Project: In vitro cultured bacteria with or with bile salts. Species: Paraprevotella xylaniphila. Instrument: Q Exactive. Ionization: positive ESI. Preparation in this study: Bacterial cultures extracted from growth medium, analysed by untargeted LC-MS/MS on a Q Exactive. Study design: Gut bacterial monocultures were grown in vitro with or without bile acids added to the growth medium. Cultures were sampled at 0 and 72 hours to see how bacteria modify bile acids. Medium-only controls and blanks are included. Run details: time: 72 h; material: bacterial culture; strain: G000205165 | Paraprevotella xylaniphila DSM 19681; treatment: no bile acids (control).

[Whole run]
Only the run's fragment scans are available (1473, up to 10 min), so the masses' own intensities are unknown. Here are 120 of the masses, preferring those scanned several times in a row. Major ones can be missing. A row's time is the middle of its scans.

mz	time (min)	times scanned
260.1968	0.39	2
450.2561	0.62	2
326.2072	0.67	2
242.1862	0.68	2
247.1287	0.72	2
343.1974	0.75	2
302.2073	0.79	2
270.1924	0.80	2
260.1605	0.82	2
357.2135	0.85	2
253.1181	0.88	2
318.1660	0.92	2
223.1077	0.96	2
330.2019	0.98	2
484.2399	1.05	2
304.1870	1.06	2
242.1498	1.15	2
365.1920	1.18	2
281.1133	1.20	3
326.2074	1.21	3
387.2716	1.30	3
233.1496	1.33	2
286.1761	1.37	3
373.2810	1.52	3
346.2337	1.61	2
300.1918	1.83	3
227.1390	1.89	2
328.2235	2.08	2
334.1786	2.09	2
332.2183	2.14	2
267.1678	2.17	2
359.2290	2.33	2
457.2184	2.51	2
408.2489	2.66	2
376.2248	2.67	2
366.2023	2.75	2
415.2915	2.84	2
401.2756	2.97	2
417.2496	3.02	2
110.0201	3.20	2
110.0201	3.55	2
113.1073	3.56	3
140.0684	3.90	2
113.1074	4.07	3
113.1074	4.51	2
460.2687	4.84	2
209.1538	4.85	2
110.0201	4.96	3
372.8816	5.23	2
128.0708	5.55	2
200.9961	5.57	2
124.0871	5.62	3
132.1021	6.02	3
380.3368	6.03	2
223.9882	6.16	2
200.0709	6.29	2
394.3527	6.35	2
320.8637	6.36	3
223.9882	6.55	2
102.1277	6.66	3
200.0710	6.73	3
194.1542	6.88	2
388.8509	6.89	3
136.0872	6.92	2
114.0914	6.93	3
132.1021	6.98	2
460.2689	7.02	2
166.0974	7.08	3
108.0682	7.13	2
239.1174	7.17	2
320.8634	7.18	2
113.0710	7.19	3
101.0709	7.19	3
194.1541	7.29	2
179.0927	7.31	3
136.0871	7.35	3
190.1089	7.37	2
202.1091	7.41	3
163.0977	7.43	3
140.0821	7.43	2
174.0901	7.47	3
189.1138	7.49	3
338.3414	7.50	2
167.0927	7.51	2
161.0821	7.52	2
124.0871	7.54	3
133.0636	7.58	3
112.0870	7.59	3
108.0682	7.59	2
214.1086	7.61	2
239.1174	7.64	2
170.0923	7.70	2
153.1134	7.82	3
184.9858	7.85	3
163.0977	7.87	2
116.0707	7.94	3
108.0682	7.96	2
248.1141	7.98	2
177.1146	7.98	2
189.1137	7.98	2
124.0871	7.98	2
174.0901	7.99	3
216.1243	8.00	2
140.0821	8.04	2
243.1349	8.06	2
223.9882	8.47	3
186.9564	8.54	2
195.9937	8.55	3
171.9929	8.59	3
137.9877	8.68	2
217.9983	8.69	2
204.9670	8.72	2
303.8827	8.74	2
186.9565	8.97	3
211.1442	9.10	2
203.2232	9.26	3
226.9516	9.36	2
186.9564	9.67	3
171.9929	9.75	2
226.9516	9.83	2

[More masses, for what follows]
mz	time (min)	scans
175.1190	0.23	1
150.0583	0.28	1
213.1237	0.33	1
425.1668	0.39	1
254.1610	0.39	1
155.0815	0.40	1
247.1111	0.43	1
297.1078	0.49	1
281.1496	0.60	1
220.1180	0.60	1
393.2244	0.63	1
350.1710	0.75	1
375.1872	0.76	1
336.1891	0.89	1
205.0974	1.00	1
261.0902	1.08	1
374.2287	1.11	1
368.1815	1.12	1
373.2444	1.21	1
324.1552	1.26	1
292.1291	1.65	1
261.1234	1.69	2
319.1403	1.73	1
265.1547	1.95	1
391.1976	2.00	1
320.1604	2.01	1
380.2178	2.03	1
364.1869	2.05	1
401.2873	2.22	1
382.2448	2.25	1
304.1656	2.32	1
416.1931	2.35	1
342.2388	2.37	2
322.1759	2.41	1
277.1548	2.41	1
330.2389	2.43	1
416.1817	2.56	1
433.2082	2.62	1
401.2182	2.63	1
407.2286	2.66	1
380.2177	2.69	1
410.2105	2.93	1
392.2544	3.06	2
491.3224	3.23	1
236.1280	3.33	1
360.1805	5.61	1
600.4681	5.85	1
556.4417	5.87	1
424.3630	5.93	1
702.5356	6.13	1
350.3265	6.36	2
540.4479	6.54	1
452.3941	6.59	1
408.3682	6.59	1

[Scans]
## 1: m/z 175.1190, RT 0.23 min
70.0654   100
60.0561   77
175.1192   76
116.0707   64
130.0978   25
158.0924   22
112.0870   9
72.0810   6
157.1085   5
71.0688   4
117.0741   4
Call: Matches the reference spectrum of Arginine. Formula C6H14N4O2, ion [M+H]+, structure N=C(N)NCCCC(N)C(=O)O. Belongs to Organic acids and derivatives / Carboxylic acids and derivatives.
Fragment ions: m/z 70.0654 C4H8N+ | m/z 72.0810 C4H10N+ | m/z 112.0870 C5H10N3+ | m/z 116.0707 C5H10NO2+ | m/z 130.0978 C5H12N3O+ | m/z 157.1085 C6H13N4O+ | m/z 158.0924 C6H12N3O2+ | m/z 175.1192 C6H15N4O2+ (precursor)

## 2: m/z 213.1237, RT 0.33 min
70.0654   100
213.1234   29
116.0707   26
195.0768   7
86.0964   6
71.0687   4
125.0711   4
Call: [M+H]+ of C10H16N2O3; probably Pro-Pro, O=C(O)C1CCCN1C(=O)C1CCCN1 or a near isomer. (p = 0.73). Class: Carboxylic acids and derivatives.
Fragment ions: m/z 70.0654 C4H8N+ | m/z 86.0964 C5H12N+ | m/z 116.0707 C5H10NO2+ | m/z 125.0711 C6H9N2O+ | m/z 213.1234 C10H17N2O3+ (precursor)

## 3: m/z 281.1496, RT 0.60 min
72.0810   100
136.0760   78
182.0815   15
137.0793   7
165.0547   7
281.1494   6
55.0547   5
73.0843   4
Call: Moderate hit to Val-Tyr, CC(C)C(N)C(=O)NC(Cc1ccc(O)cc1)C(=O)O; C14H20N2O4 as [M+H]+. The formula is firmer than the structure. The spectrum does not separate it from Tyrosyl-Valine (CC(C)C(NC(=O)C(N)Cc1ccc(O)cc1)C(=O)O). Compound class: Organic acids and derivatives > Carboxylic acids and derivatives.
Fragment ions: m/z 55.0547 C4H7+ | m/z 72.0810 C4H10N+ | m/z 136.0760 C8H10NO+ | m/z 165.0547 C9H9O3+ | m/z 182.0815 C9H12NO3+ | m/z 281.1494 C14H21N2O4+ (precursor)

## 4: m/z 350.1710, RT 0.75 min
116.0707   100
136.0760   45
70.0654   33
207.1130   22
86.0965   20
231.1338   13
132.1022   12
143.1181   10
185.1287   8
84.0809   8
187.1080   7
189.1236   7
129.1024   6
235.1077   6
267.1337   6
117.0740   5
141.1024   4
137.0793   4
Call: [M+H]+ of C17H23N3O5; a weak lead is Ala-Tyr-Pro, CC(N)C(=O)NC(Cc1ccc(O)cc1)C(=O)N1CCCC1C(=O)O or something close to it. (p = 0.51).
Possible structures for C17H23N3O5 [M+H]+ (probability): Ala-Tyr-Pro, CC(N)C(=O)NC(Cc1ccc(O)cc1)C(=O)N1CCCC1C(=O)O: 11% | Tyr-Ala-Pro, CC(NC(=O)C(N)Cc1ccc(O)cc1)C(=O)N1CCCC1C(=O)O: 9% | other: 80%
Fragment ions: m/z 70.0654 C4H8N+ | m/z 84.0809 C5H10N+ | m/z 86.0965 C5H12N+ | m/z 116.0707 C5H10NO2+ | m/z 129.1024 C6H13N2O+ | m/z 132.1022 C6H14NO2+ | m/z 136.0760 C8H10NO+ | m/z 141.1024 C7H13N2O+ | m/z 143.1181 C7H15N2O+ | m/z 185.1287 C9H17N2O2+ | m/z 187.1080 C8H15N2O3+ | m/z 189.1236 C8H17N2O3+ | m/z 207.1130 C11H15N2O2+ | m/z 231.1338 C10H19N2O4+ | m/z 235.1077 C12H15N2O3+ | m/z 267.1337 C13H19N2O4+

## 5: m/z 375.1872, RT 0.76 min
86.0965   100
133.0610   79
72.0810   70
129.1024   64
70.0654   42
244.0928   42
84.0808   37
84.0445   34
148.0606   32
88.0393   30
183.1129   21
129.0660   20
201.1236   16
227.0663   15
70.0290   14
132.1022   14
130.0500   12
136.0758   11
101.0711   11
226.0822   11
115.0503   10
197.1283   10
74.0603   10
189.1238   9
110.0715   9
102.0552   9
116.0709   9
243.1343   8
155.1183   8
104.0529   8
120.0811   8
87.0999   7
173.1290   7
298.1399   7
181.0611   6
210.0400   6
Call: [M+H]+ of C15H26N4O7; a weak lead is Leu-Asp-Gln, CC(C)CC(N)C(=O)NC(CC(=O)O)C(=O)NC(CCC(N)=O)C(=O)O or something close to it. (p = 0.52).
Fragment ions: m/z 70.0290 C3H4NO+ | m/z 70.0654 C4H8N+ | m/z 72.0810 C4H10N+ | m/z 74.0603 C3H8NO+ | m/z 84.0445 C4H6NO+ | m/z 84.0808 C5H10N+ | m/z 86.0965 C5H12N+ | m/z 88.0393 C3H6NO2+ | m/z 101.0711 C4H9N2O+ | m/z 102.0552 C4H8NO2+ | m/z 110.0715 C5H8N3+ | m/z 115.0503 C4H7N2O2+ | m/z 116.0709 C5H10NO2+ | m/z 120.0811 C8H10N+ | m/z 129.0660 C5H9N2O2+ | m/z 129.1024 C6H13N2O+ | m/z 130.0500 C5H8NO3+ | m/z 132.1022 C6H14NO2+ | m/z 133.0610 C4H9N2O3+ | m/z 136.0758 C8H10NO+ | m/z 148.0606 C5H10NO4+ | m/z 155.1183 C8H15N2O+ | m/z 173.1290 C8H17N2O2+ | m/z 181.0611 C8H9N2O3+ | m/z 183.1129 C9H15N2O2+ | m/z 189.1238 C8H17N2O3+ | m/z 197.1283 C10H17N2O2+ | m/z 201.1236 C9H17N2O3+ | m/z 226.0822 C9H12N3O4+ | m/z 227.0663 C9H11N2O5+ | m/z 243.1343 C11H19N2O4+ | m/z 244.0928 C9H14N3O5+ | m/z 298.1399 C13H20N3O5+

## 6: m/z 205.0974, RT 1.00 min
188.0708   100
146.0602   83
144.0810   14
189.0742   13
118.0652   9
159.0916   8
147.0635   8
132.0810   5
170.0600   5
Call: [M+H]+, C11H12N2O2, NC(Cc1c[nH]c2ccccc12)C(=O)O, Tryptophan [level 2] Alternative with the same formula: O=C(O)CNCc1c[nH]c2ccccc12. (Organoheterocyclic compounds > Indoles and derivatives).
Fragment ions: m/z 118.0652 C8H8N+ | m/z 132.0810 C9H10N+ | m/z 144.0810 C10H10N+ | m/z 146.0602 C9H8NO+ | m/z 159.0916 C10H11N2+ | m/z 170.0600 C11H8NO+ | m/z 188.0708 C11H10NO2+

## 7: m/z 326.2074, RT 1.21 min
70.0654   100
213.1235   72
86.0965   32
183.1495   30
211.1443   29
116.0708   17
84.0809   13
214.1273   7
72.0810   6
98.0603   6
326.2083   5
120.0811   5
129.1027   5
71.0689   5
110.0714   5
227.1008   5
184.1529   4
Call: [M+H]+ of C16H27N3O4; a weak lead is Ile-Pro-Pro, CCC(C)C(N)C(=O)N1CCCC1C(=O)N1CCCC1C(=O)O or something close to it. (p = 0.56). Class: Polypeptides.
Fragment ions: m/z 70.0654 C4H8N+ | m/z 72.0810 C4H10N+ | m/z 84.0809 C5H10N+ | m/z 86.0965 C5H12N+ | m/z 98.0603 C5H8NO+ | m/z 110.0714 C5H8N3+ | m/z 116.0708 C5H10NO2+ | m/z 120.0811 C8H10N+ | m/z 129.1027 C6H13N2O+ | m/z 183.1495 C10H19N2O+ | m/z 211.1443 C11H19N2O2+ | m/z 213.1235 C10H17N2O3+ | m/z 326.2083 C16H28N3O4+ (precursor)

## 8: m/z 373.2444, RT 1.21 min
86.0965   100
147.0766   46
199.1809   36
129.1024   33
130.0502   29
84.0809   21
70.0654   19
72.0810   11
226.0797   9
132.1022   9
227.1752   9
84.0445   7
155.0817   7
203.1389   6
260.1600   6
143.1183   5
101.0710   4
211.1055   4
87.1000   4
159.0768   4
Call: [M+H]+ of C17H32N4O5; a weak lead is Ile-Ile-Gln, CCC(C)C(N)C(=O)NC(C(=O)NC(CCC(N)=O)C(=O)O)C(C)CC or something close to it. (p = 0.52). Class: Polypeptides.
Possible structures for C17H32N4O5 [M+H]+ (probability): Ile-Ile-Gln, CCC(C)C(N)C(=O)NC(C(=O)NC(CCC(N)=O)C(=O)O)C(C)CC: 12% | Ile-Leu-Gln, CCC(C)C(N)C(=O)NC(CC(C)C)C(=O)NC(CCC(N)=O)C(=O)O: 4% | Leu-Leu-Gln, CC(C)CC(N)C(=O)NC(CC(C)C)C(=O)NC(CCC(N)=O)C(=O)O: 3% | other: 81%
Fragment ions: m/z 70.0654 C4H8N+ | m/z 72.0810 C4H10N+ | m/z 84.0445 C4H6NO+ | m/z 84.0809 C5H10N+ | m/z 86.0965 C5H12N+ | m/z 101.0710 C4H9N2O+ | m/z 129.1024 C6H13N2O+ | m/z 130.0502 C5H8NO3+ | m/z 132.1022 C6H14NO2+ | m/z 143.1183 C7H15N2O+ | m/z 147.0766 C5H11N2O3+ | m/z 155.0817 C7H11N2O2+ | m/z 159.0768 C6H11N2O3+ | m/z 199.1809 C11H23N2O+ | m/z 203.1389 C9H19N2O3+ | m/z 227.1752 C12H23N2O2+ | m/z 260.1600 C11H22N3O4+

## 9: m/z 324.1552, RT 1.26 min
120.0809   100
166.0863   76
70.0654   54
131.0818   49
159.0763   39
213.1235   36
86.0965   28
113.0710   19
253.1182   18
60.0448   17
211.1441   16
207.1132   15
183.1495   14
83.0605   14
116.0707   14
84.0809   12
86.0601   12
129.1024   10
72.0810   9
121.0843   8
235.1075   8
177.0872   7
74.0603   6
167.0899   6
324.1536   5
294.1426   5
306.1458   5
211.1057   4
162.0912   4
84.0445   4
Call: [M+H]+ of C15H21N3O5; probably Ala-Ser-Phe, CC(N)C(=O)NC(CO)C(=O)NC(Cc1ccccc1)C(=O)O or a near isomer. (p = 0.75). Class: Polypeptides.
Fragment ions: m/z 60.0448 C2H6NO+ | m/z 70.0654 C4H8N+ | m/z 72.0810 C4H10N+ | m/z 74.0603 C3H8NO+ | m/z 83.0605 C4H7N2+ | m/z 84.0445 C4H6NO+ | m/z 84.0809 C5H10N+ | m/z 86.0601 C4H8NO+ | m/z 86.0965 C5H12N+ | m/z 113.0710 C5H9N2O+ | m/z 116.0707 C5H10NO2+ | m/z 120.0809 C8H10N+ | m/z 129.1024 C6H13N2O+ | m/z 131.0818 C5H11N2O2+ | m/z 159.0763 C6H11N2O3+ | m/z 162.0912 C10H12NO+ | m/z 166.0863 C9H12NO2+ | m/z 177.0872 C6H13N2O4+ | m/z 183.1495 C10H19N2O+ | m/z 207.1132 C11H15N2O2+ | m/z 211.1441 C11H19N2O2+ | m/z 213.1235 C10H17N2O3+ | m/z 235.1075 C12H15N2O3+ | m/z 253.1182 C12H17N2O4+ | m/z 306.1458 C15H20N3O4+ | m/z 324.1536 C15H22N3O5+ (precursor)

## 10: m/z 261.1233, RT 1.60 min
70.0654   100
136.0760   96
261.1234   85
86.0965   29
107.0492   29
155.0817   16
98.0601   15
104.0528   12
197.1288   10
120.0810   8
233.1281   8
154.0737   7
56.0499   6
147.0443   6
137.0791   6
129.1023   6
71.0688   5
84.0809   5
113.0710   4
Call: C14H16N2O3, [M+H]+: cyclo(tyrosyl-prolyl) or an isomer (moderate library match). O=C1C(Cc2ccc(O)cc2)N=C(O)C2CCCN12. Belongs to Organic acids and derivatives / Carboxylic acids and derivatives.
Fragment ions: m/z 70.0654 C4H8N+ | m/z 98.0601 C5H8NO+ | m/z 107.0492 C7H7O+ | m/z 113.0710 C5H9N2O+ | m/z 136.0760 C8H10NO+ | m/z 147.0443 C9H7O2+ | m/z 155.0817 C7H11N2O2+ | m/z 233.1281 C13H17N2O2+ | m/z 261.1234 C14H17N2O3+ (precursor)

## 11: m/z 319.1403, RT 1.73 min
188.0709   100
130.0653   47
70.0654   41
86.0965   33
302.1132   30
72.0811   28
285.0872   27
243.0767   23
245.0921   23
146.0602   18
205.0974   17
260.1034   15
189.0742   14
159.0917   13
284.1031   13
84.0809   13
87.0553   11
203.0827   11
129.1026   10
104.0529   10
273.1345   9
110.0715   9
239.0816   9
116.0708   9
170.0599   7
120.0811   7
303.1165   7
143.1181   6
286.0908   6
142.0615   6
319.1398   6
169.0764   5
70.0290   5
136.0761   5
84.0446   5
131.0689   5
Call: [M+H]+ of C15H18N4O4; probably Asn-Trp, NC(=O)CC(N)C(=O)NC(Cc1c[nH]c2ccccc12)C(=O)O or a near isomer. (p = 0.73). Class: Carboxylic acids and derivatives.
Fragment ions: m/z 70.0290 C3H4NO+ | m/z 70.0654 C4H8N+ | m/z 72.0811 C4H10N+ | m/z 84.0446 C4H6NO+ | m/z 84.0809 C5H10N+ | m/z 86.0965 C5H12N+ | m/z 87.0553 C3H7N2O+ | m/z 110.0715 C5H8N3+ | m/z 116.0708 C5H10NO2+ | m/z 120.0811 C8H10N+ | m/z 129.1026 C6H13N2O+ | m/z 130.0653 C9H8N+ | m/z 136.0761 C8H10NO+ | m/z 142.0615 C5H8N3O2+ | m/z 143.1181 C7H15N2O+ | m/z 146.0602 C9H8NO+ | m/z 159.0917 C10H11N2+ | m/z 169.0764 C11H9N2+ | m/z 170.0599 C11H8NO+ | m/z 188.0709 C11H10NO2+ | m/z 205.0974 C11H13N2O2+ | m/z 239.0816 C14H11N2O2+ | m/z 243.0767 C13H11N2O3+ | m/z 245.0921 C13H13N2O3+ | m/z 260.1034 C13H14N3O3+ | m/z 273.1345 C14H17N4O2+ | m/z 284.1031 C15H14N3O3+ | m/z 302.1132 C15H16N3O4+ | m/z 319.1398 C15H19N4O4+ (precursor)

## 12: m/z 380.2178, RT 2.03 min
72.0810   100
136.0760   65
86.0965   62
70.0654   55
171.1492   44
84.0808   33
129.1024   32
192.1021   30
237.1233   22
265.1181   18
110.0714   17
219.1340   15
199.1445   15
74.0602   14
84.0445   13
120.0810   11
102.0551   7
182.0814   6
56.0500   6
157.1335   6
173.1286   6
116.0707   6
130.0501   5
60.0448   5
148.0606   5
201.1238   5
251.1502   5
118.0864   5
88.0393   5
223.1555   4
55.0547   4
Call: [M+H]+ of C19H29N3O5; a weak lead is Val-Val-Tyr, CC(C)C(N)C(=O)NC(C(=O)NC(Cc1ccc(O)cc1)C(=O)O)C(C)C or something close to it. (p = 0.55). Class: Polypeptides.
Fragment ions: m/z 55.0547 C4H7+ | m/z 56.0500 C3H6N+ | m/z 60.0448 C2H6NO+ | m/z 70.0654 C4H8N+ | m/z 72.0810 C4H10N+ | m/z 74.0602 C3H8NO+ | m/z 84.0445 C4H6NO+ | m/z 84.0808 C5H10N+ | m/z 86.0965 C5H12N+ | m/z 88.0393 C3H6NO2+ | m/z 102.0551 C4H8NO2+ | m/z 110.0714 C5H8N3+ | m/z 116.0707 C5H10NO2+ | m/z 118.0864 C5H12NO2+ | m/z 120.0810 C8H10N+ | m/z 129.1024 C6H13N2O+ | m/z 130.0501 C5H8NO3+ | m/z 136.0760 C8H10NO+ | m/z 148.0606 C5H10NO4+ | m/z 157.1335 C8H17N2O+ | m/z 171.1492 C9H19N2O+ | m/z 173.1286 C8H17N2O2+ | m/z 182.0814 C9H12NO3+ | m/z 192.1021 C11H14NO2+ | m/z 199.1445 C10H19N2O2+ | m/z 201.1238 C9H17N2O3+ | m/z 219.1340 C9H19N2O4+ | m/z 237.1233 C12H17N2O3+ | m/z 265.1181 C13H17N2O4+

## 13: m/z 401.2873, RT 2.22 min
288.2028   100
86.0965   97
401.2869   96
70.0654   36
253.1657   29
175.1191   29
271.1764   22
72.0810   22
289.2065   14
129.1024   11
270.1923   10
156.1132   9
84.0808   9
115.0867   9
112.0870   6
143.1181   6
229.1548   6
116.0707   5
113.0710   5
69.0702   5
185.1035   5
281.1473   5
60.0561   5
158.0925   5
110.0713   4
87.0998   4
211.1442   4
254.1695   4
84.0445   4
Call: [M+H]+ of C18H36N6O4; a weak lead is Ile-Arg-Leu, CCC(C)C(N)C(=O)NC(CCCN=C(N)N)C(=O)NC(CC(C)C)C(=O)O or something close to it. (p = 0.52). Class: Polypeptides.
Fragment ions: m/z 69.0702 C5H9+ | m/z 70.0654 C4H8N+ | m/z 72.0810 C4H10N+ | m/z 84.0445 C4H6NO+ | m/z 84.0808 C5H10N+ | m/z 86.0965 C5H12N+ | m/z 110.0713 C5H8N3+ | m/z 112.0870 C5H10N3+ | m/z 113.0710 C5H9N2O+ | m/z 115.0867 C5H11N2O+ | m/z 116.0707 C5H10NO2+ | m/z 129.1024 C6H13N2O+ | m/z 143.1181 C7H15N2O+ | m/z 156.1132 C7H14N3O+ | m/z 158.0925 C6H12N3O2+ | m/z 175.1191 C6H15N4O2+ | m/z 185.1035 C7H13N4O2+ | m/z 211.1442 C11H19N2O2+ | m/z 229.1548 C11H21N2O3+ | m/z 253.1657 C12H21N4O2+ | m/z 270.1923 C12H24N5O2+ | m/z 271.1764 C12H23N4O3+ | m/z 288.2028 C12H26N5O3+ | m/z 401.2869 C18H37N6O4+ (precursor)

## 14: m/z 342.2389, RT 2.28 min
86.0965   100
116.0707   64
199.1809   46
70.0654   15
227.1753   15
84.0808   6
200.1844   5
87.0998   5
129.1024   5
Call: [M+H]+ of C17H31N3O4; a weak lead is Ile-Ile-Pro, CCC(C)C(N)C(=O)NC(C(=O)N1CCCC1C(=O)O)C(C)CC or something close to it. (p = 0.53). Class: Carboxylic acids and derivatives.
Possible structures for C17H31N3O4 [M+H]+ (probability): Ile-Ile-Pro, CCC(C)C(N)C(=O)NC(C(=O)N1CCCC1C(=O)O)C(C)CC: 25% | Ile-Leu-Pro, CCC(C)C(N)C(=O)NC(CC(C)C)C(=O)N1CCCC1C(=O)O: 8% | Leu-Ile-Pro, CCC(C)C(NC(=O)C(N)CC(C)C)C(=O)N1CCCC1C(=O)O: 5% | Leu-Leu-Pro, CC(C)CC(N)C(=O)NC(CC(C)C)C(=O)N1CCCC1C(=O)O: 5% | other: 57%
Fragment ions: m/z 70.0654 C4H8N+ | m/z 84.0808 C5H10N+ | m/z 86.0965 C5H12N+ | m/z 116.0707 C5H10NO2+ | m/z 129.1024 C6H13N2O+ | m/z 199.1809 C11H23N2O+ | m/z 227.1753 C12H23N2O2+

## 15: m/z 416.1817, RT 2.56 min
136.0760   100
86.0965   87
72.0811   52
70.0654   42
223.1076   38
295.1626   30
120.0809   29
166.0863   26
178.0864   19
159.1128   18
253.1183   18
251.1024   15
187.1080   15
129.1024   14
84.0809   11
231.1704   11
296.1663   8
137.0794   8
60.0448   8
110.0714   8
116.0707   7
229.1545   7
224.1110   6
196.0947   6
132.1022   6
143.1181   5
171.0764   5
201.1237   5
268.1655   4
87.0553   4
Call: [M+H]+ of C21H25N3O6; a weak lead is Tyr-Ser-Phe, NC(Cc1ccc(O)cc1)C(=O)NC(CO)C(=O)NC(Cc1ccccc1)C(=O)O or something close to it. (p = 0.52).
Possible structures for C21H25N3O6 [M+H]+ (probability): Tyr-Ser-Phe, NC(Cc1ccc(O)cc1)C(=O)NC(CO)C(=O)NC(Cc1ccccc1)C(=O)O: 23% | Ser-Tyr-Phe, NC(CO)C(=O)NC(Cc1ccc(O)cc1)C(=O)NC(Cc1ccccc1)C(=O)O: 5% | other: 72%
Fragment ions: m/z 60.0448 C2H6NO+ | m/z 70.0654 C4H8N+ | m/z 72.0811 C4H10N+ | m/z 84.0809 C5H10N+ | m/z 86.0965 C5H12N+ | m/z 87.0553 C3H7N2O+ | m/z 110.0714 C5H8N3+ | m/z 116.0707 C5H10NO2+ | m/z 120.0809 C8H10N+ | m/z 129.1024 C6H13N2O+ | m/z 132.1022 C6H14NO2+ | m/z 136.0760 C8H10NO+ | m/z 143.1181 C7H15N2O+ | m/z 159.1128 C7H15N2O2+ | m/z 166.0863 C9H12NO2+ | m/z 171.0764 C7H11N2O3+ | m/z 178.0864 C10H12NO2+ | m/z 187.1080 C8H15N2O3+ | m/z 201.1237 C9H17N2O3+ | m/z 223.1076 C11H15N2O3+ | m/z 229.1545 C11H21N2O3+ | m/z 251.1024 C12H15N2O4+ | m/z 253.1183 C12H17N2O4+ | m/z 268.1655 C13H22N3O3+

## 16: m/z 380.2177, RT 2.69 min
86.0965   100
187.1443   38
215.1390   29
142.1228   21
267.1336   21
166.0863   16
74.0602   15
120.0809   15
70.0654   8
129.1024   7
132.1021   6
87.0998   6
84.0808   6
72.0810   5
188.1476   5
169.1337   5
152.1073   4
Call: [M+H]+ of C19H29N3O5; a weak lead is Ile-Thr-Phe, CCC(C)C(N)C(=O)NC(C(=O)NC(Cc1ccccc1)C(=O)O)C(C)O or something close to it. (p = 0.57). Class: Polypeptides.
Fragment ions: m/z 70.0654 C4H8N+ | m/z 72.0810 C4H10N+ | m/z 74.0602 C3H8NO+ | m/z 84.0808 C5H10N+ | m/z 86.0965 C5H12N+ | m/z 120.0809 C8H10N+ | m/z 129.1024 C6H13N2O+ | m/z 132.1021 C6H14NO2+ | m/z 142.1228 C8H16NO+ | m/z 152.1073 C9H14NO+ | m/z 166.0863 C9H12NO2+ | m/z 169.1337 C9H17N2O+ | m/z 187.1443 C9H19N2O2+ | m/z 215.1390 C10H19N2O3+ | m/z 267.1336 C13H19N2O4+

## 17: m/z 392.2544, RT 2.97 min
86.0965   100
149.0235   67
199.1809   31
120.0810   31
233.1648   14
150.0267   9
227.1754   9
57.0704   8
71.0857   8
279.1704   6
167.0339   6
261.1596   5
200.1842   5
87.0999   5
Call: [M+H]+ of C21H33N3O4; a weak lead is Leu-Leu-Phe, CC(C)CC(N)C(=O)NC(CC(C)C)C(=O)NC(Cc1ccccc1)C(=O)O or something close to it. (p = 0.52). Class: Polypeptides.
Possible structures for C21H33N3O4 [M+H]+ (probability): Leu-Leu-Phe, CC(C)CC(N)C(=O)NC(CC(C)C)C(=O)NC(Cc1ccccc1)C(=O)O: 23% | Leu-Ile-Phe, CCC(C)C(NC(=O)C(N)CC(C)C)C(=O)NC(Cc1ccccc1)C(=O)O: 10% | Ile-Leu-Phe, CCC(C)C(N)C(=O)NC(CC(C)C)C(=O)NC(Cc1ccccc1)C(=O)O: 6% | Ile-Ile-Phe, CCC(C)C(N)C(=O)NC(C(=O)NC(Cc1ccccc1)C(=O)O)C(C)CC: 6% | other: 55%
Fragment ions: m/z 57.0704 C4H9+ | m/z 71.0857 C5H11+ | m/z 86.0965 C5H12N+ | m/z 120.0810 C8H10N+ | m/z 149.0235 C8H5O3+ | m/z 167.0339 C8H7O4+ | m/z 199.1809 C11H23N2O+ | m/z 227.1754 C12H23N2O2+ | m/z 233.1648 C14H21N2O+ | m/z 261.1596 C15H21N2O2+ | m/z 279.1704 C15H23N2O3+

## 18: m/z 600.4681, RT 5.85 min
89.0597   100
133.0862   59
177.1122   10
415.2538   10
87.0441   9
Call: [M+NH4]+ of C30H62O10; probably Polidocanol, CCCCCCCCCCCCOCCOCCOCCOCCOCCOCCOCCOCCOCCO or a near isomer. (p = 0.86). Class: Organooxygen compounds.
Fragment ions: m/z 87.0441 C4H7O2+ | m/z 89.0597 C4H9O2+ | m/z 133.0862 C6H13O3+ | m/z 177.1122 C8H17O4+ | m/z 415.2538 C18H39O10+

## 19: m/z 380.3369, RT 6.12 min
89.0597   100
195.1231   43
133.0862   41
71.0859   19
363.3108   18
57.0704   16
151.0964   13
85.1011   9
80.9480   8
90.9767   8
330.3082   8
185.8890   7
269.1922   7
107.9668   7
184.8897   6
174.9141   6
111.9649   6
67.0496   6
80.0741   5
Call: [M+NH4]+ of C20H42O5; probably 3,6,9,12-Tetraoxatetracosan-1-ol, CCCCCCCCCCCCOCCOCCOCCOCCO or a near isomer. (p = 0.77). Class: Organooxygen compounds.
Fragment ions: m/z 57.0704 C4H9+ | m/z 71.0859 C5H11+ | m/z 85.1011 C6H13+ | m/z 151.0964 C6H15O4+ | m/z 195.1231 C8H19O5+ | m/z 363.3108 C20H43O5+

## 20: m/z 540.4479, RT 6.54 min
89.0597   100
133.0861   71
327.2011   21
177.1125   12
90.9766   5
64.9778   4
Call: [M+NH4]+ of C28H58O8; a weak lead is CCCCCCCCCCCCCCOCCOCCOCCOCCOCCOCCOCCO or something close to it. (p = 0.59). Class: Organooxygen compounds.
Fragment ions: m/z 327.2011 C14H31O8+

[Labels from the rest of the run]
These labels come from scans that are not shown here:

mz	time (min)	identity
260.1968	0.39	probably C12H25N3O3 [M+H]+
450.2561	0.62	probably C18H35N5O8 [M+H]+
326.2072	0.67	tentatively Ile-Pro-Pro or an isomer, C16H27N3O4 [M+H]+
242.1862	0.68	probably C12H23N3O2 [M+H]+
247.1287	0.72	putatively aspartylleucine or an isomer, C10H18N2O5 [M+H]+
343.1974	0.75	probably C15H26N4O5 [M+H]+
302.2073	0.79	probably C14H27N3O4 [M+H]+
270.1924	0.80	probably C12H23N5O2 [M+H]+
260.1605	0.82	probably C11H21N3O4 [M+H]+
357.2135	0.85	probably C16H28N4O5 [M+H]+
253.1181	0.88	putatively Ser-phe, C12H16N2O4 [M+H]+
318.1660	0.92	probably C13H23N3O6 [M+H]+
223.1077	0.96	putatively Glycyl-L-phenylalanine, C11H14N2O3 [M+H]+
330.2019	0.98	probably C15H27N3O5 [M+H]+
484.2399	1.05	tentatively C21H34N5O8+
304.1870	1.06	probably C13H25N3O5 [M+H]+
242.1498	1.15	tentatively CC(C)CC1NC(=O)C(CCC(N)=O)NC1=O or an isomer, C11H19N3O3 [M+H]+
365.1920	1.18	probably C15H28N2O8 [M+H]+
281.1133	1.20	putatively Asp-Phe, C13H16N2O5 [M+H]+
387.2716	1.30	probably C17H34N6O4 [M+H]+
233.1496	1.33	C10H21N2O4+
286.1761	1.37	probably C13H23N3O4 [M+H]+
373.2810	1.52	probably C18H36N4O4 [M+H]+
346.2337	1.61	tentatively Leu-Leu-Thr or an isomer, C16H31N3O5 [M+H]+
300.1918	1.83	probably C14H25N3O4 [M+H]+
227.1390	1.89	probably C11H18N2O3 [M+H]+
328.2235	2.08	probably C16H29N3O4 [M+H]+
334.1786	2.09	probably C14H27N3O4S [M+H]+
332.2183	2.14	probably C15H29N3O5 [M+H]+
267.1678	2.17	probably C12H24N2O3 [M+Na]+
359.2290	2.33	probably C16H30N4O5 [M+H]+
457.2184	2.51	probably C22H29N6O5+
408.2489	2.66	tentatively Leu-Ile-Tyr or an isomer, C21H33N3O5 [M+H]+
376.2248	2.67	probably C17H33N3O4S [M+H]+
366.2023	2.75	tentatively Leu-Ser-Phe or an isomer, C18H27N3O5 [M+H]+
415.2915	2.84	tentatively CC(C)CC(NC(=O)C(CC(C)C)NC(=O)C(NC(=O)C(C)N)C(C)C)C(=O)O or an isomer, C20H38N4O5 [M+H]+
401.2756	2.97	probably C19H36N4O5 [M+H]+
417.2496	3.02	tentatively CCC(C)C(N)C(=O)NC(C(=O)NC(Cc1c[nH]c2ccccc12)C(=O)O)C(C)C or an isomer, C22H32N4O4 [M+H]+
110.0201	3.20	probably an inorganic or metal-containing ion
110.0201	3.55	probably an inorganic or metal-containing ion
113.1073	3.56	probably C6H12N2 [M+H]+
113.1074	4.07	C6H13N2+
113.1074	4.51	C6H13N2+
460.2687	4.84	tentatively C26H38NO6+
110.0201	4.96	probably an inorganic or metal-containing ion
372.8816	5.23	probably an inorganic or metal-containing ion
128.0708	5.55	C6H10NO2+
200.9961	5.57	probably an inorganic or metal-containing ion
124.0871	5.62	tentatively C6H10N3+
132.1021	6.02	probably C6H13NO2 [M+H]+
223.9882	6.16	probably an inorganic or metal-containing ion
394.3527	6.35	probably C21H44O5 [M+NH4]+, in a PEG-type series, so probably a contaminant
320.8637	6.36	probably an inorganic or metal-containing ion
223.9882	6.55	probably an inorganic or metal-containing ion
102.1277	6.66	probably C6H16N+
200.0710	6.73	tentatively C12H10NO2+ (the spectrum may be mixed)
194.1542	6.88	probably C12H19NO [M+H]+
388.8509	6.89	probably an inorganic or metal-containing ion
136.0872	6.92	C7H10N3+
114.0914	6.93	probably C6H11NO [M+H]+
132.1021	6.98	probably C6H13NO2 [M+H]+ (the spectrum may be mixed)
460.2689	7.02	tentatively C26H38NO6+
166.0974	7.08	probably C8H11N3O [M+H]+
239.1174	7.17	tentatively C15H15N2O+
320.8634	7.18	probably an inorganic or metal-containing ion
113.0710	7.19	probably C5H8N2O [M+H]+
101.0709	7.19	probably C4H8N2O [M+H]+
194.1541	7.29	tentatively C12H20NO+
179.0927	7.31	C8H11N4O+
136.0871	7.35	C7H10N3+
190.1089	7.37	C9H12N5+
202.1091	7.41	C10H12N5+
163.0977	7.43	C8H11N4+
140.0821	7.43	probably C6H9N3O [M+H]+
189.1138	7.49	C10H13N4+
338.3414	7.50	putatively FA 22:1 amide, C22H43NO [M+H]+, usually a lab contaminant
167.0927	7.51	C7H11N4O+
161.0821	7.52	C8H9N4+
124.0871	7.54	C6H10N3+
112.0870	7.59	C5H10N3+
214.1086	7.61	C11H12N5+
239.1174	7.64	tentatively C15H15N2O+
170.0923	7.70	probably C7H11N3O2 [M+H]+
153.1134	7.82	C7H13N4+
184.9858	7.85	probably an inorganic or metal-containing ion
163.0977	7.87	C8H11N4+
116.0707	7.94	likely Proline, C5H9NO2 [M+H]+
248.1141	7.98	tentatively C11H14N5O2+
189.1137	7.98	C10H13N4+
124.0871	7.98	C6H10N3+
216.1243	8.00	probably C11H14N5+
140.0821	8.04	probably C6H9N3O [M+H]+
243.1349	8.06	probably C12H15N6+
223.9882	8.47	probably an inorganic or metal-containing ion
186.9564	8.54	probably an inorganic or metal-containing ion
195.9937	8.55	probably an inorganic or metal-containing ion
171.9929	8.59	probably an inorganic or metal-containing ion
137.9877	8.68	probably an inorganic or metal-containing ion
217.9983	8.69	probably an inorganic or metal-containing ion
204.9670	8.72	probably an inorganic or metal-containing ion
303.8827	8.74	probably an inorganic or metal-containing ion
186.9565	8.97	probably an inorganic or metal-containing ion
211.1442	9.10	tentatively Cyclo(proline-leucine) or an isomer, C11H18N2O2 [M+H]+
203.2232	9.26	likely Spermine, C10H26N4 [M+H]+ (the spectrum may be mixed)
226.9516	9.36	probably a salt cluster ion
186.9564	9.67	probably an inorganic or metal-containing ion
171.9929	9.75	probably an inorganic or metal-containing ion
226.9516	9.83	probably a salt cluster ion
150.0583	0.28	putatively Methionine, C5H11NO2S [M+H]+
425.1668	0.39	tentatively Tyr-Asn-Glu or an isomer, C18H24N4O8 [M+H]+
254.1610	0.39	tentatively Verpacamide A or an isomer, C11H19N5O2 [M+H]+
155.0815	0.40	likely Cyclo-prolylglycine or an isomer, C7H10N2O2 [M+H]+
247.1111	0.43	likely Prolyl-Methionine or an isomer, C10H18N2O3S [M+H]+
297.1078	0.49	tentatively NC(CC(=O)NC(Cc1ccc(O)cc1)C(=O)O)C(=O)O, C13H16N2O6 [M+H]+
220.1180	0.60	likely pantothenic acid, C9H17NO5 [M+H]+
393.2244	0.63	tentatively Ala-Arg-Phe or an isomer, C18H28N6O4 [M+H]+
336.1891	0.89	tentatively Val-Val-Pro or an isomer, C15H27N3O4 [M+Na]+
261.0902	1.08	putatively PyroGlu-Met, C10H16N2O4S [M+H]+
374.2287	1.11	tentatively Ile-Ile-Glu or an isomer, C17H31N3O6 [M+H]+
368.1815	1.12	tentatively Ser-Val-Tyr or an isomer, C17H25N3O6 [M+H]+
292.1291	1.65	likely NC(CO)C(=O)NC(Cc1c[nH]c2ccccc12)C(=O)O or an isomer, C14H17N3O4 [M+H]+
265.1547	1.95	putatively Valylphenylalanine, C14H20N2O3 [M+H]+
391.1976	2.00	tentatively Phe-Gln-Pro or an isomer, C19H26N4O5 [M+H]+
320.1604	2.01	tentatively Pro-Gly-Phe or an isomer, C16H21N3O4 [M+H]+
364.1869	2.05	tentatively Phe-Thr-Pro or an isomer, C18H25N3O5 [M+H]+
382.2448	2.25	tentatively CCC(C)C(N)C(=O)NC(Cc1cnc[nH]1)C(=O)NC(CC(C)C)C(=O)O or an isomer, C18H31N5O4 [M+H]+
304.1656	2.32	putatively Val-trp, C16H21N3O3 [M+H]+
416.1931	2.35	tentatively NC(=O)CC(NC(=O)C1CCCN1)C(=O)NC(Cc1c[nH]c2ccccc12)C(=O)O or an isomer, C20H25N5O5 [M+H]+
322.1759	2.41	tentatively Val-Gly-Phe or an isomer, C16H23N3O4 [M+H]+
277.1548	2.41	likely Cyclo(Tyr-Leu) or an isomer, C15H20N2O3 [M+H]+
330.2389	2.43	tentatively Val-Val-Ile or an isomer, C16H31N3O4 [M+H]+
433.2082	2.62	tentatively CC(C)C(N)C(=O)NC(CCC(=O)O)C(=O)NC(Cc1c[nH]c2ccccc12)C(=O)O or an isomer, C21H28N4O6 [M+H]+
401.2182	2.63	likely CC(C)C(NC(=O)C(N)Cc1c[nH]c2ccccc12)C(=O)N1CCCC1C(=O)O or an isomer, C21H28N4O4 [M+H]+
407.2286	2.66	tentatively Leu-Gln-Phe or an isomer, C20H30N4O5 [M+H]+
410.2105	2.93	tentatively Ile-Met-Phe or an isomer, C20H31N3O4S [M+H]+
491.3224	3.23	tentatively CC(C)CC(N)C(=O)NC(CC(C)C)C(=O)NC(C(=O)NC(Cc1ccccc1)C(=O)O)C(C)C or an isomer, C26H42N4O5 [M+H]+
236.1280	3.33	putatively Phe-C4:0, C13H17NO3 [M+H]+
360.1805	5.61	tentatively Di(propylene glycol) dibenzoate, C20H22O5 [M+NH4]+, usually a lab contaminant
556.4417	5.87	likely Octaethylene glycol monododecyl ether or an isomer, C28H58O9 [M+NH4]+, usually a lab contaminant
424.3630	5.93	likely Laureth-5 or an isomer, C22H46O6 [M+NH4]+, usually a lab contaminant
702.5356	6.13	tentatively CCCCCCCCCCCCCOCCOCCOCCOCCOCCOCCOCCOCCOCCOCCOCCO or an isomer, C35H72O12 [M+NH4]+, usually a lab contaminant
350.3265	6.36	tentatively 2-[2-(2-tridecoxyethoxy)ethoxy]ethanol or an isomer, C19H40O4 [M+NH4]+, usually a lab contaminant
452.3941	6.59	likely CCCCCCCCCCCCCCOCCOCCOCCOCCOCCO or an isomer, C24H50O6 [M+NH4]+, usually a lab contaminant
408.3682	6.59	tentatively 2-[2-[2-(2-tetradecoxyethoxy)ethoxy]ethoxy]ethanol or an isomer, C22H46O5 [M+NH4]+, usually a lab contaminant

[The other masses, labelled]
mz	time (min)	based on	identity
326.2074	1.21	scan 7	tentatively Ile-Pro-Pro or an isomer, C16H27N3O4 [M+H]+
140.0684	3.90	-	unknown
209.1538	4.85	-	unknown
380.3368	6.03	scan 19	likely 3,6,9,12-Tetraoxatetracosan-1-ol or an isomer, C20H42O5 [M+NH4]+, usually a lab contaminant
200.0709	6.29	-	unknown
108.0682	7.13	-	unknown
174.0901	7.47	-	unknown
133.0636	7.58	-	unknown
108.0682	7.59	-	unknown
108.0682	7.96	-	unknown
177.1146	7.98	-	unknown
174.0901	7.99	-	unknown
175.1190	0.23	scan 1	putatively Arginine, C6H14N4O2 [M+H]+
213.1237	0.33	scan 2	likely Pro-Pro or an isomer, C10H16N2O3 [M+H]+
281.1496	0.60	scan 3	tentatively Val-Tyr or an isomer, C14H20N2O4 [M+H]+
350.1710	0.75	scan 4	tentatively Ala-Tyr-Pro or an isomer, C17H23N3O5 [M+H]+
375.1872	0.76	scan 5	tentatively Leu-Asp-Gln or an isomer, C15H26N4O7 [M+H]+
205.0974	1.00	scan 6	putatively Tryptophan or an isomer, C11H12N2O2 [M+H]+
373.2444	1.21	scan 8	tentatively Ile-Ile-Gln or an isomer, C17H32N4O5 [M+H]+
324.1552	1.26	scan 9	likely Ala-Ser-Phe or an isomer, C15H21N3O5 [M+H]+
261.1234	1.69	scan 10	tentatively cyclo(tyrosyl-prolyl) or an isomer, C14H16N2O3 [M+H]+
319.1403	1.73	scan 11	likely Asn-Trp or an isomer, C15H18N4O4 [M+H]+
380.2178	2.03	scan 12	tentatively Val-Val-Tyr or an isomer, C19H29N3O5 [M+H]+
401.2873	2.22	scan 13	tentatively Ile-Arg-Leu or an isomer, C18H36N6O4 [M+H]+
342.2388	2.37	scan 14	tentatively Ile-Ile-Pro or an isomer, C17H31N3O4 [M+H]+
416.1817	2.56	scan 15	tentatively Tyr-Ser-Phe or an isomer, C21H25N3O6 [M+H]+
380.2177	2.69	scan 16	tentatively Ile-Thr-Phe or an isomer, C19H29N3O5 [M+H]+
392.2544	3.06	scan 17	tentatively Leu-Leu-Phe or an isomer, C21H33N3O4 [M+H]+
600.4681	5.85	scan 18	likely Polidocanol or an isomer, C30H62O10 [M+NH4]+, usually a lab contaminant
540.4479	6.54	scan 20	tentatively CCCCCCCCCCCCCCOCCOCCOCCOCCOCCOCCOCCO or an isomer, C28H58O8 [M+NH4]+, usually a lab contaminant

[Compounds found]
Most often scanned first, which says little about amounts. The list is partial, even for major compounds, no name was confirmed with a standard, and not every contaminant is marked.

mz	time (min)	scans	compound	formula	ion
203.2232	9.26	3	likely Spermine (the spectrum may be mixed)	C10H26N4	[M+H]+
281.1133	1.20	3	putatively Asp-Phe	C13H16N2O5	[M+H]+
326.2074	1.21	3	tentatively Ile-Pro-Pro or an isomer	C16H27N3O4	[M+H]+
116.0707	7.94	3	likely Proline	C5H9NO2	[M+H]+
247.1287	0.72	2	putatively aspartylleucine or an isomer	C10H18N2O5	[M+H]+
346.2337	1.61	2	tentatively Leu-Leu-Thr or an isomer	C16H31N3O5	[M+H]+
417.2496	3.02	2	tentatively CCC(C)C(N)C(=O)NC(C(=O)NC(Cc1c[nH]c2ccccc12)C(=O)O)C(C)C or an isomer	C22H32N4O4	[M+H]+
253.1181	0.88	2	putatively Ser-phe	C12H16N2O4	[M+H]+
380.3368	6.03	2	likely 3,6,9,12-Tetraoxatetracosan-1-ol or an isomer, usually a lab contaminant	C20H42O5	[M+NH4]+
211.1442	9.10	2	tentatively Cyclo(proline-leucine) or an isomer	C11H18N2O2	[M+H]+
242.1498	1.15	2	tentatively CC(C)CC1NC(=O)C(CCC(N)=O)NC1=O or an isomer	C11H19N3O3	[M+H]+
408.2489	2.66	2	tentatively Leu-Ile-Tyr or an isomer	C21H33N3O5	[M+H]+
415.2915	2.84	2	tentatively CC(C)CC(NC(=O)C(CC(C)C)NC(=O)C(NC(=O)C(C)N)C(C)C)C(=O)O or an isomer	C20H38N4O5	[M+H]+
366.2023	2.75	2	tentatively Leu-Ser-Phe or an isomer	C18H27N3O5	[M+H]+
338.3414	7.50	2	putatively FA 22:1 amide, usually a lab contaminant	C22H43NO	[M+H]+
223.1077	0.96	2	putatively Glycyl-L-phenylalanine	C11H14N2O3	[M+H]+
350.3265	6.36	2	tentatively 2-[2-(2-tridecoxyethoxy)ethoxy]ethanol or an isomer, usually a lab contaminant	C19H40O4	[M+NH4]+
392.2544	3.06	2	tentatively Leu-Leu-Phe or an isomer	C21H33N3O4	[M+H]+
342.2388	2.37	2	tentatively Ile-Ile-Pro or an isomer	C17H31N3O4	[M+H]+
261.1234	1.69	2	tentatively cyclo(tyrosyl-prolyl) or an isomer	C14H16N2O3	[M+H]+
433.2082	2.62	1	tentatively CC(C)C(N)C(=O)NC(CCC(=O)O)C(=O)NC(Cc1c[nH]c2ccccc12)C(=O)O or an isomer	C21H28N4O6	[M+H]+
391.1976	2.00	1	tentatively Phe-Gln-Pro or an isomer	C19H26N4O5	[M+H]+
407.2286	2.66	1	tentatively Leu-Gln-Phe or an isomer	C20H30N4O5	[M+H]+
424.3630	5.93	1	likely Laureth-5 or an isomer, usually a lab contaminant	C22H46O6	[M+NH4]+
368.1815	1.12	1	tentatively Ser-Val-Tyr or an isomer	C17H25N3O6	[M+H]+
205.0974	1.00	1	putatively Tryptophan or an isomer	C11H12N2O2	[M+H]+
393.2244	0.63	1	tentatively Ala-Arg-Phe or an isomer	C18H28N6O4	[M+H]+
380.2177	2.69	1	tentatively Ile-Thr-Phe or an isomer	C19H29N3O5	[M+H]+
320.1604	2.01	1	tentatively Pro-Gly-Phe or an isomer	C16H21N3O4	[M+H]+
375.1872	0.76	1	tentatively Leu-Asp-Gln or an isomer	C15H26N4O7	[M+H]+
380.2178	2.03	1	tentatively Val-Val-Tyr or an isomer	C19H29N3O5	[M+H]+
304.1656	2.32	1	putatively Val-trp	C16H21N3O3	[M+H]+
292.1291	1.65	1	likely NC(CO)C(=O)NC(Cc1c[nH]c2ccccc12)C(=O)O or an isomer	C14H17N3O4	[M+H]+
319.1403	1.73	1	likely Asn-Trp or an isomer	C15H18N4O4	[M+H]+
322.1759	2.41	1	tentatively Val-Gly-Phe or an isomer	C16H23N3O4	[M+H]+
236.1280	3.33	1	putatively Phe-C4:0	C13H17NO3	[M+H]+
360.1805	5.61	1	tentatively Di(propylene glycol) dibenzoate, usually a lab contaminant	C20H22O5	[M+NH4]+
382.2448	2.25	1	tentatively CCC(C)C(N)C(=O)NC(Cc1cnc[nH]1)C(=O)NC(CC(C)C)C(=O)O or an isomer	C18H31N5O4	[M+H]+
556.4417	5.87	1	likely Octaethylene glycol monododecyl ether or an isomer, usually a lab contaminant	C28H58O9	[M+NH4]+
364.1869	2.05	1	tentatively Phe-Thr-Pro or an isomer	C18H25N3O5	[M+H]+
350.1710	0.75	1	tentatively Ala-Tyr-Pro or an isomer	C17H23N3O5	[M+H]+
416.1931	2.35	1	tentatively NC(=O)CC(NC(=O)C1CCCN1)C(=O)NC(Cc1c[nH]c2ccccc12)C(=O)O or an isomer	C20H25N5O5	[M+H]+
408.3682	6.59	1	tentatively 2-[2-[2-(2-tetradecoxyethoxy)ethoxy]ethoxy]ethanol or an isomer, usually a lab contaminant	C22H46O5	[M+NH4]+
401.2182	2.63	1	likely CC(C)C(NC(=O)C(N)Cc1c[nH]c2ccccc12)C(=O)N1CCCC1C(=O)O or an isomer	C21H28N4O4	[M+H]+
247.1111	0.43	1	likely Prolyl-Methionine or an isomer	C10H18N2O3S	[M+H]+
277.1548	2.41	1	likely Cyclo(Tyr-Leu) or an isomer	C15H20N2O3	[M+H]+
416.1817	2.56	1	tentatively Tyr-Ser-Phe or an isomer	C21H25N3O6	[M+H]+
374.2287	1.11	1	tentatively Ile-Ile-Glu or an isomer	C17H31N3O6	[M+H]+
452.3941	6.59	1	likely CCCCCCCCCCCCCCOCCOCCOCCOCCOCCO or an isomer, usually a lab contaminant	C24H50O6	[M+NH4]+
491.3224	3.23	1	tentatively CC(C)CC(N)C(=O)NC(CC(C)C)C(=O)NC(C(=O)NC(Cc1ccccc1)C(=O)O)C(C)C or an isomer	C26H42N4O5	[M+H]+
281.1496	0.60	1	tentatively Val-Tyr or an isomer	C14H20N2O4	[M+H]+
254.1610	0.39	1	tentatively Verpacamide A or an isomer	C11H19N5O2	[M+H]+
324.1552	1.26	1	likely Ala-Ser-Phe or an isomer	C15H21N3O5	[M+H]+
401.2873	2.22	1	tentatively Ile-Arg-Leu or an isomer	C18H36N6O4	[M+H]+
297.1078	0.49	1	tentatively NC(CC(=O)NC(Cc1ccc(O)cc1)C(=O)O)C(=O)O	C13H16N2O6	[M+H]+
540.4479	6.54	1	tentatively CCCCCCCCCCCCCCOCCOCCOCCOCCOCCOCCOCCO or an isomer, usually a lab contaminant	C28H58O8	[M+NH4]+
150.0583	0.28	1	putatively Methionine	C5H11NO2S	[M+H]+
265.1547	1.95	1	putatively Valylphenylalanine	C14H20N2O3	[M+H]+
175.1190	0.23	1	putatively Arginine	C6H14N4O2	[M+H]+
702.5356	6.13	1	tentatively CCCCCCCCCCCCCOCCOCCOCCOCCOCCOCCOCCOCCOCCOCCOCCO or an isomer, usually a lab contaminant	C35H72O12	[M+NH4]+
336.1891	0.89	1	tentatively Val-Val-Pro or an isomer	C15H27N3O4	[M+Na]+
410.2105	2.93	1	tentatively Ile-Met-Phe or an isomer	C20H31N3O4S	[M+H]+
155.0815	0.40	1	likely Cyclo-prolylglycine or an isomer	C7H10N2O2	[M+H]+
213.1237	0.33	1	likely Pro-Pro or an isomer	C10H16N2O3	[M+H]+
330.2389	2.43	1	tentatively Val-Val-Ile or an isomer	C16H31N3O4	[M+H]+
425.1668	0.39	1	tentatively Tyr-Asn-Glu or an isomer	C18H24N4O8	[M+H]+
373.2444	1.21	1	tentatively Ile-Ile-Gln or an isomer	C17H32N4O5	[M+H]+
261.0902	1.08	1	putatively PyroGlu-Met	C10H16N2O4S	[M+H]+
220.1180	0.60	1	likely pantothenic acid	C9H17NO5	[M+H]+
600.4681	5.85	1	likely Polidocanol or an isomer, usually a lab contaminant	C30H62O10	[M+NH4]+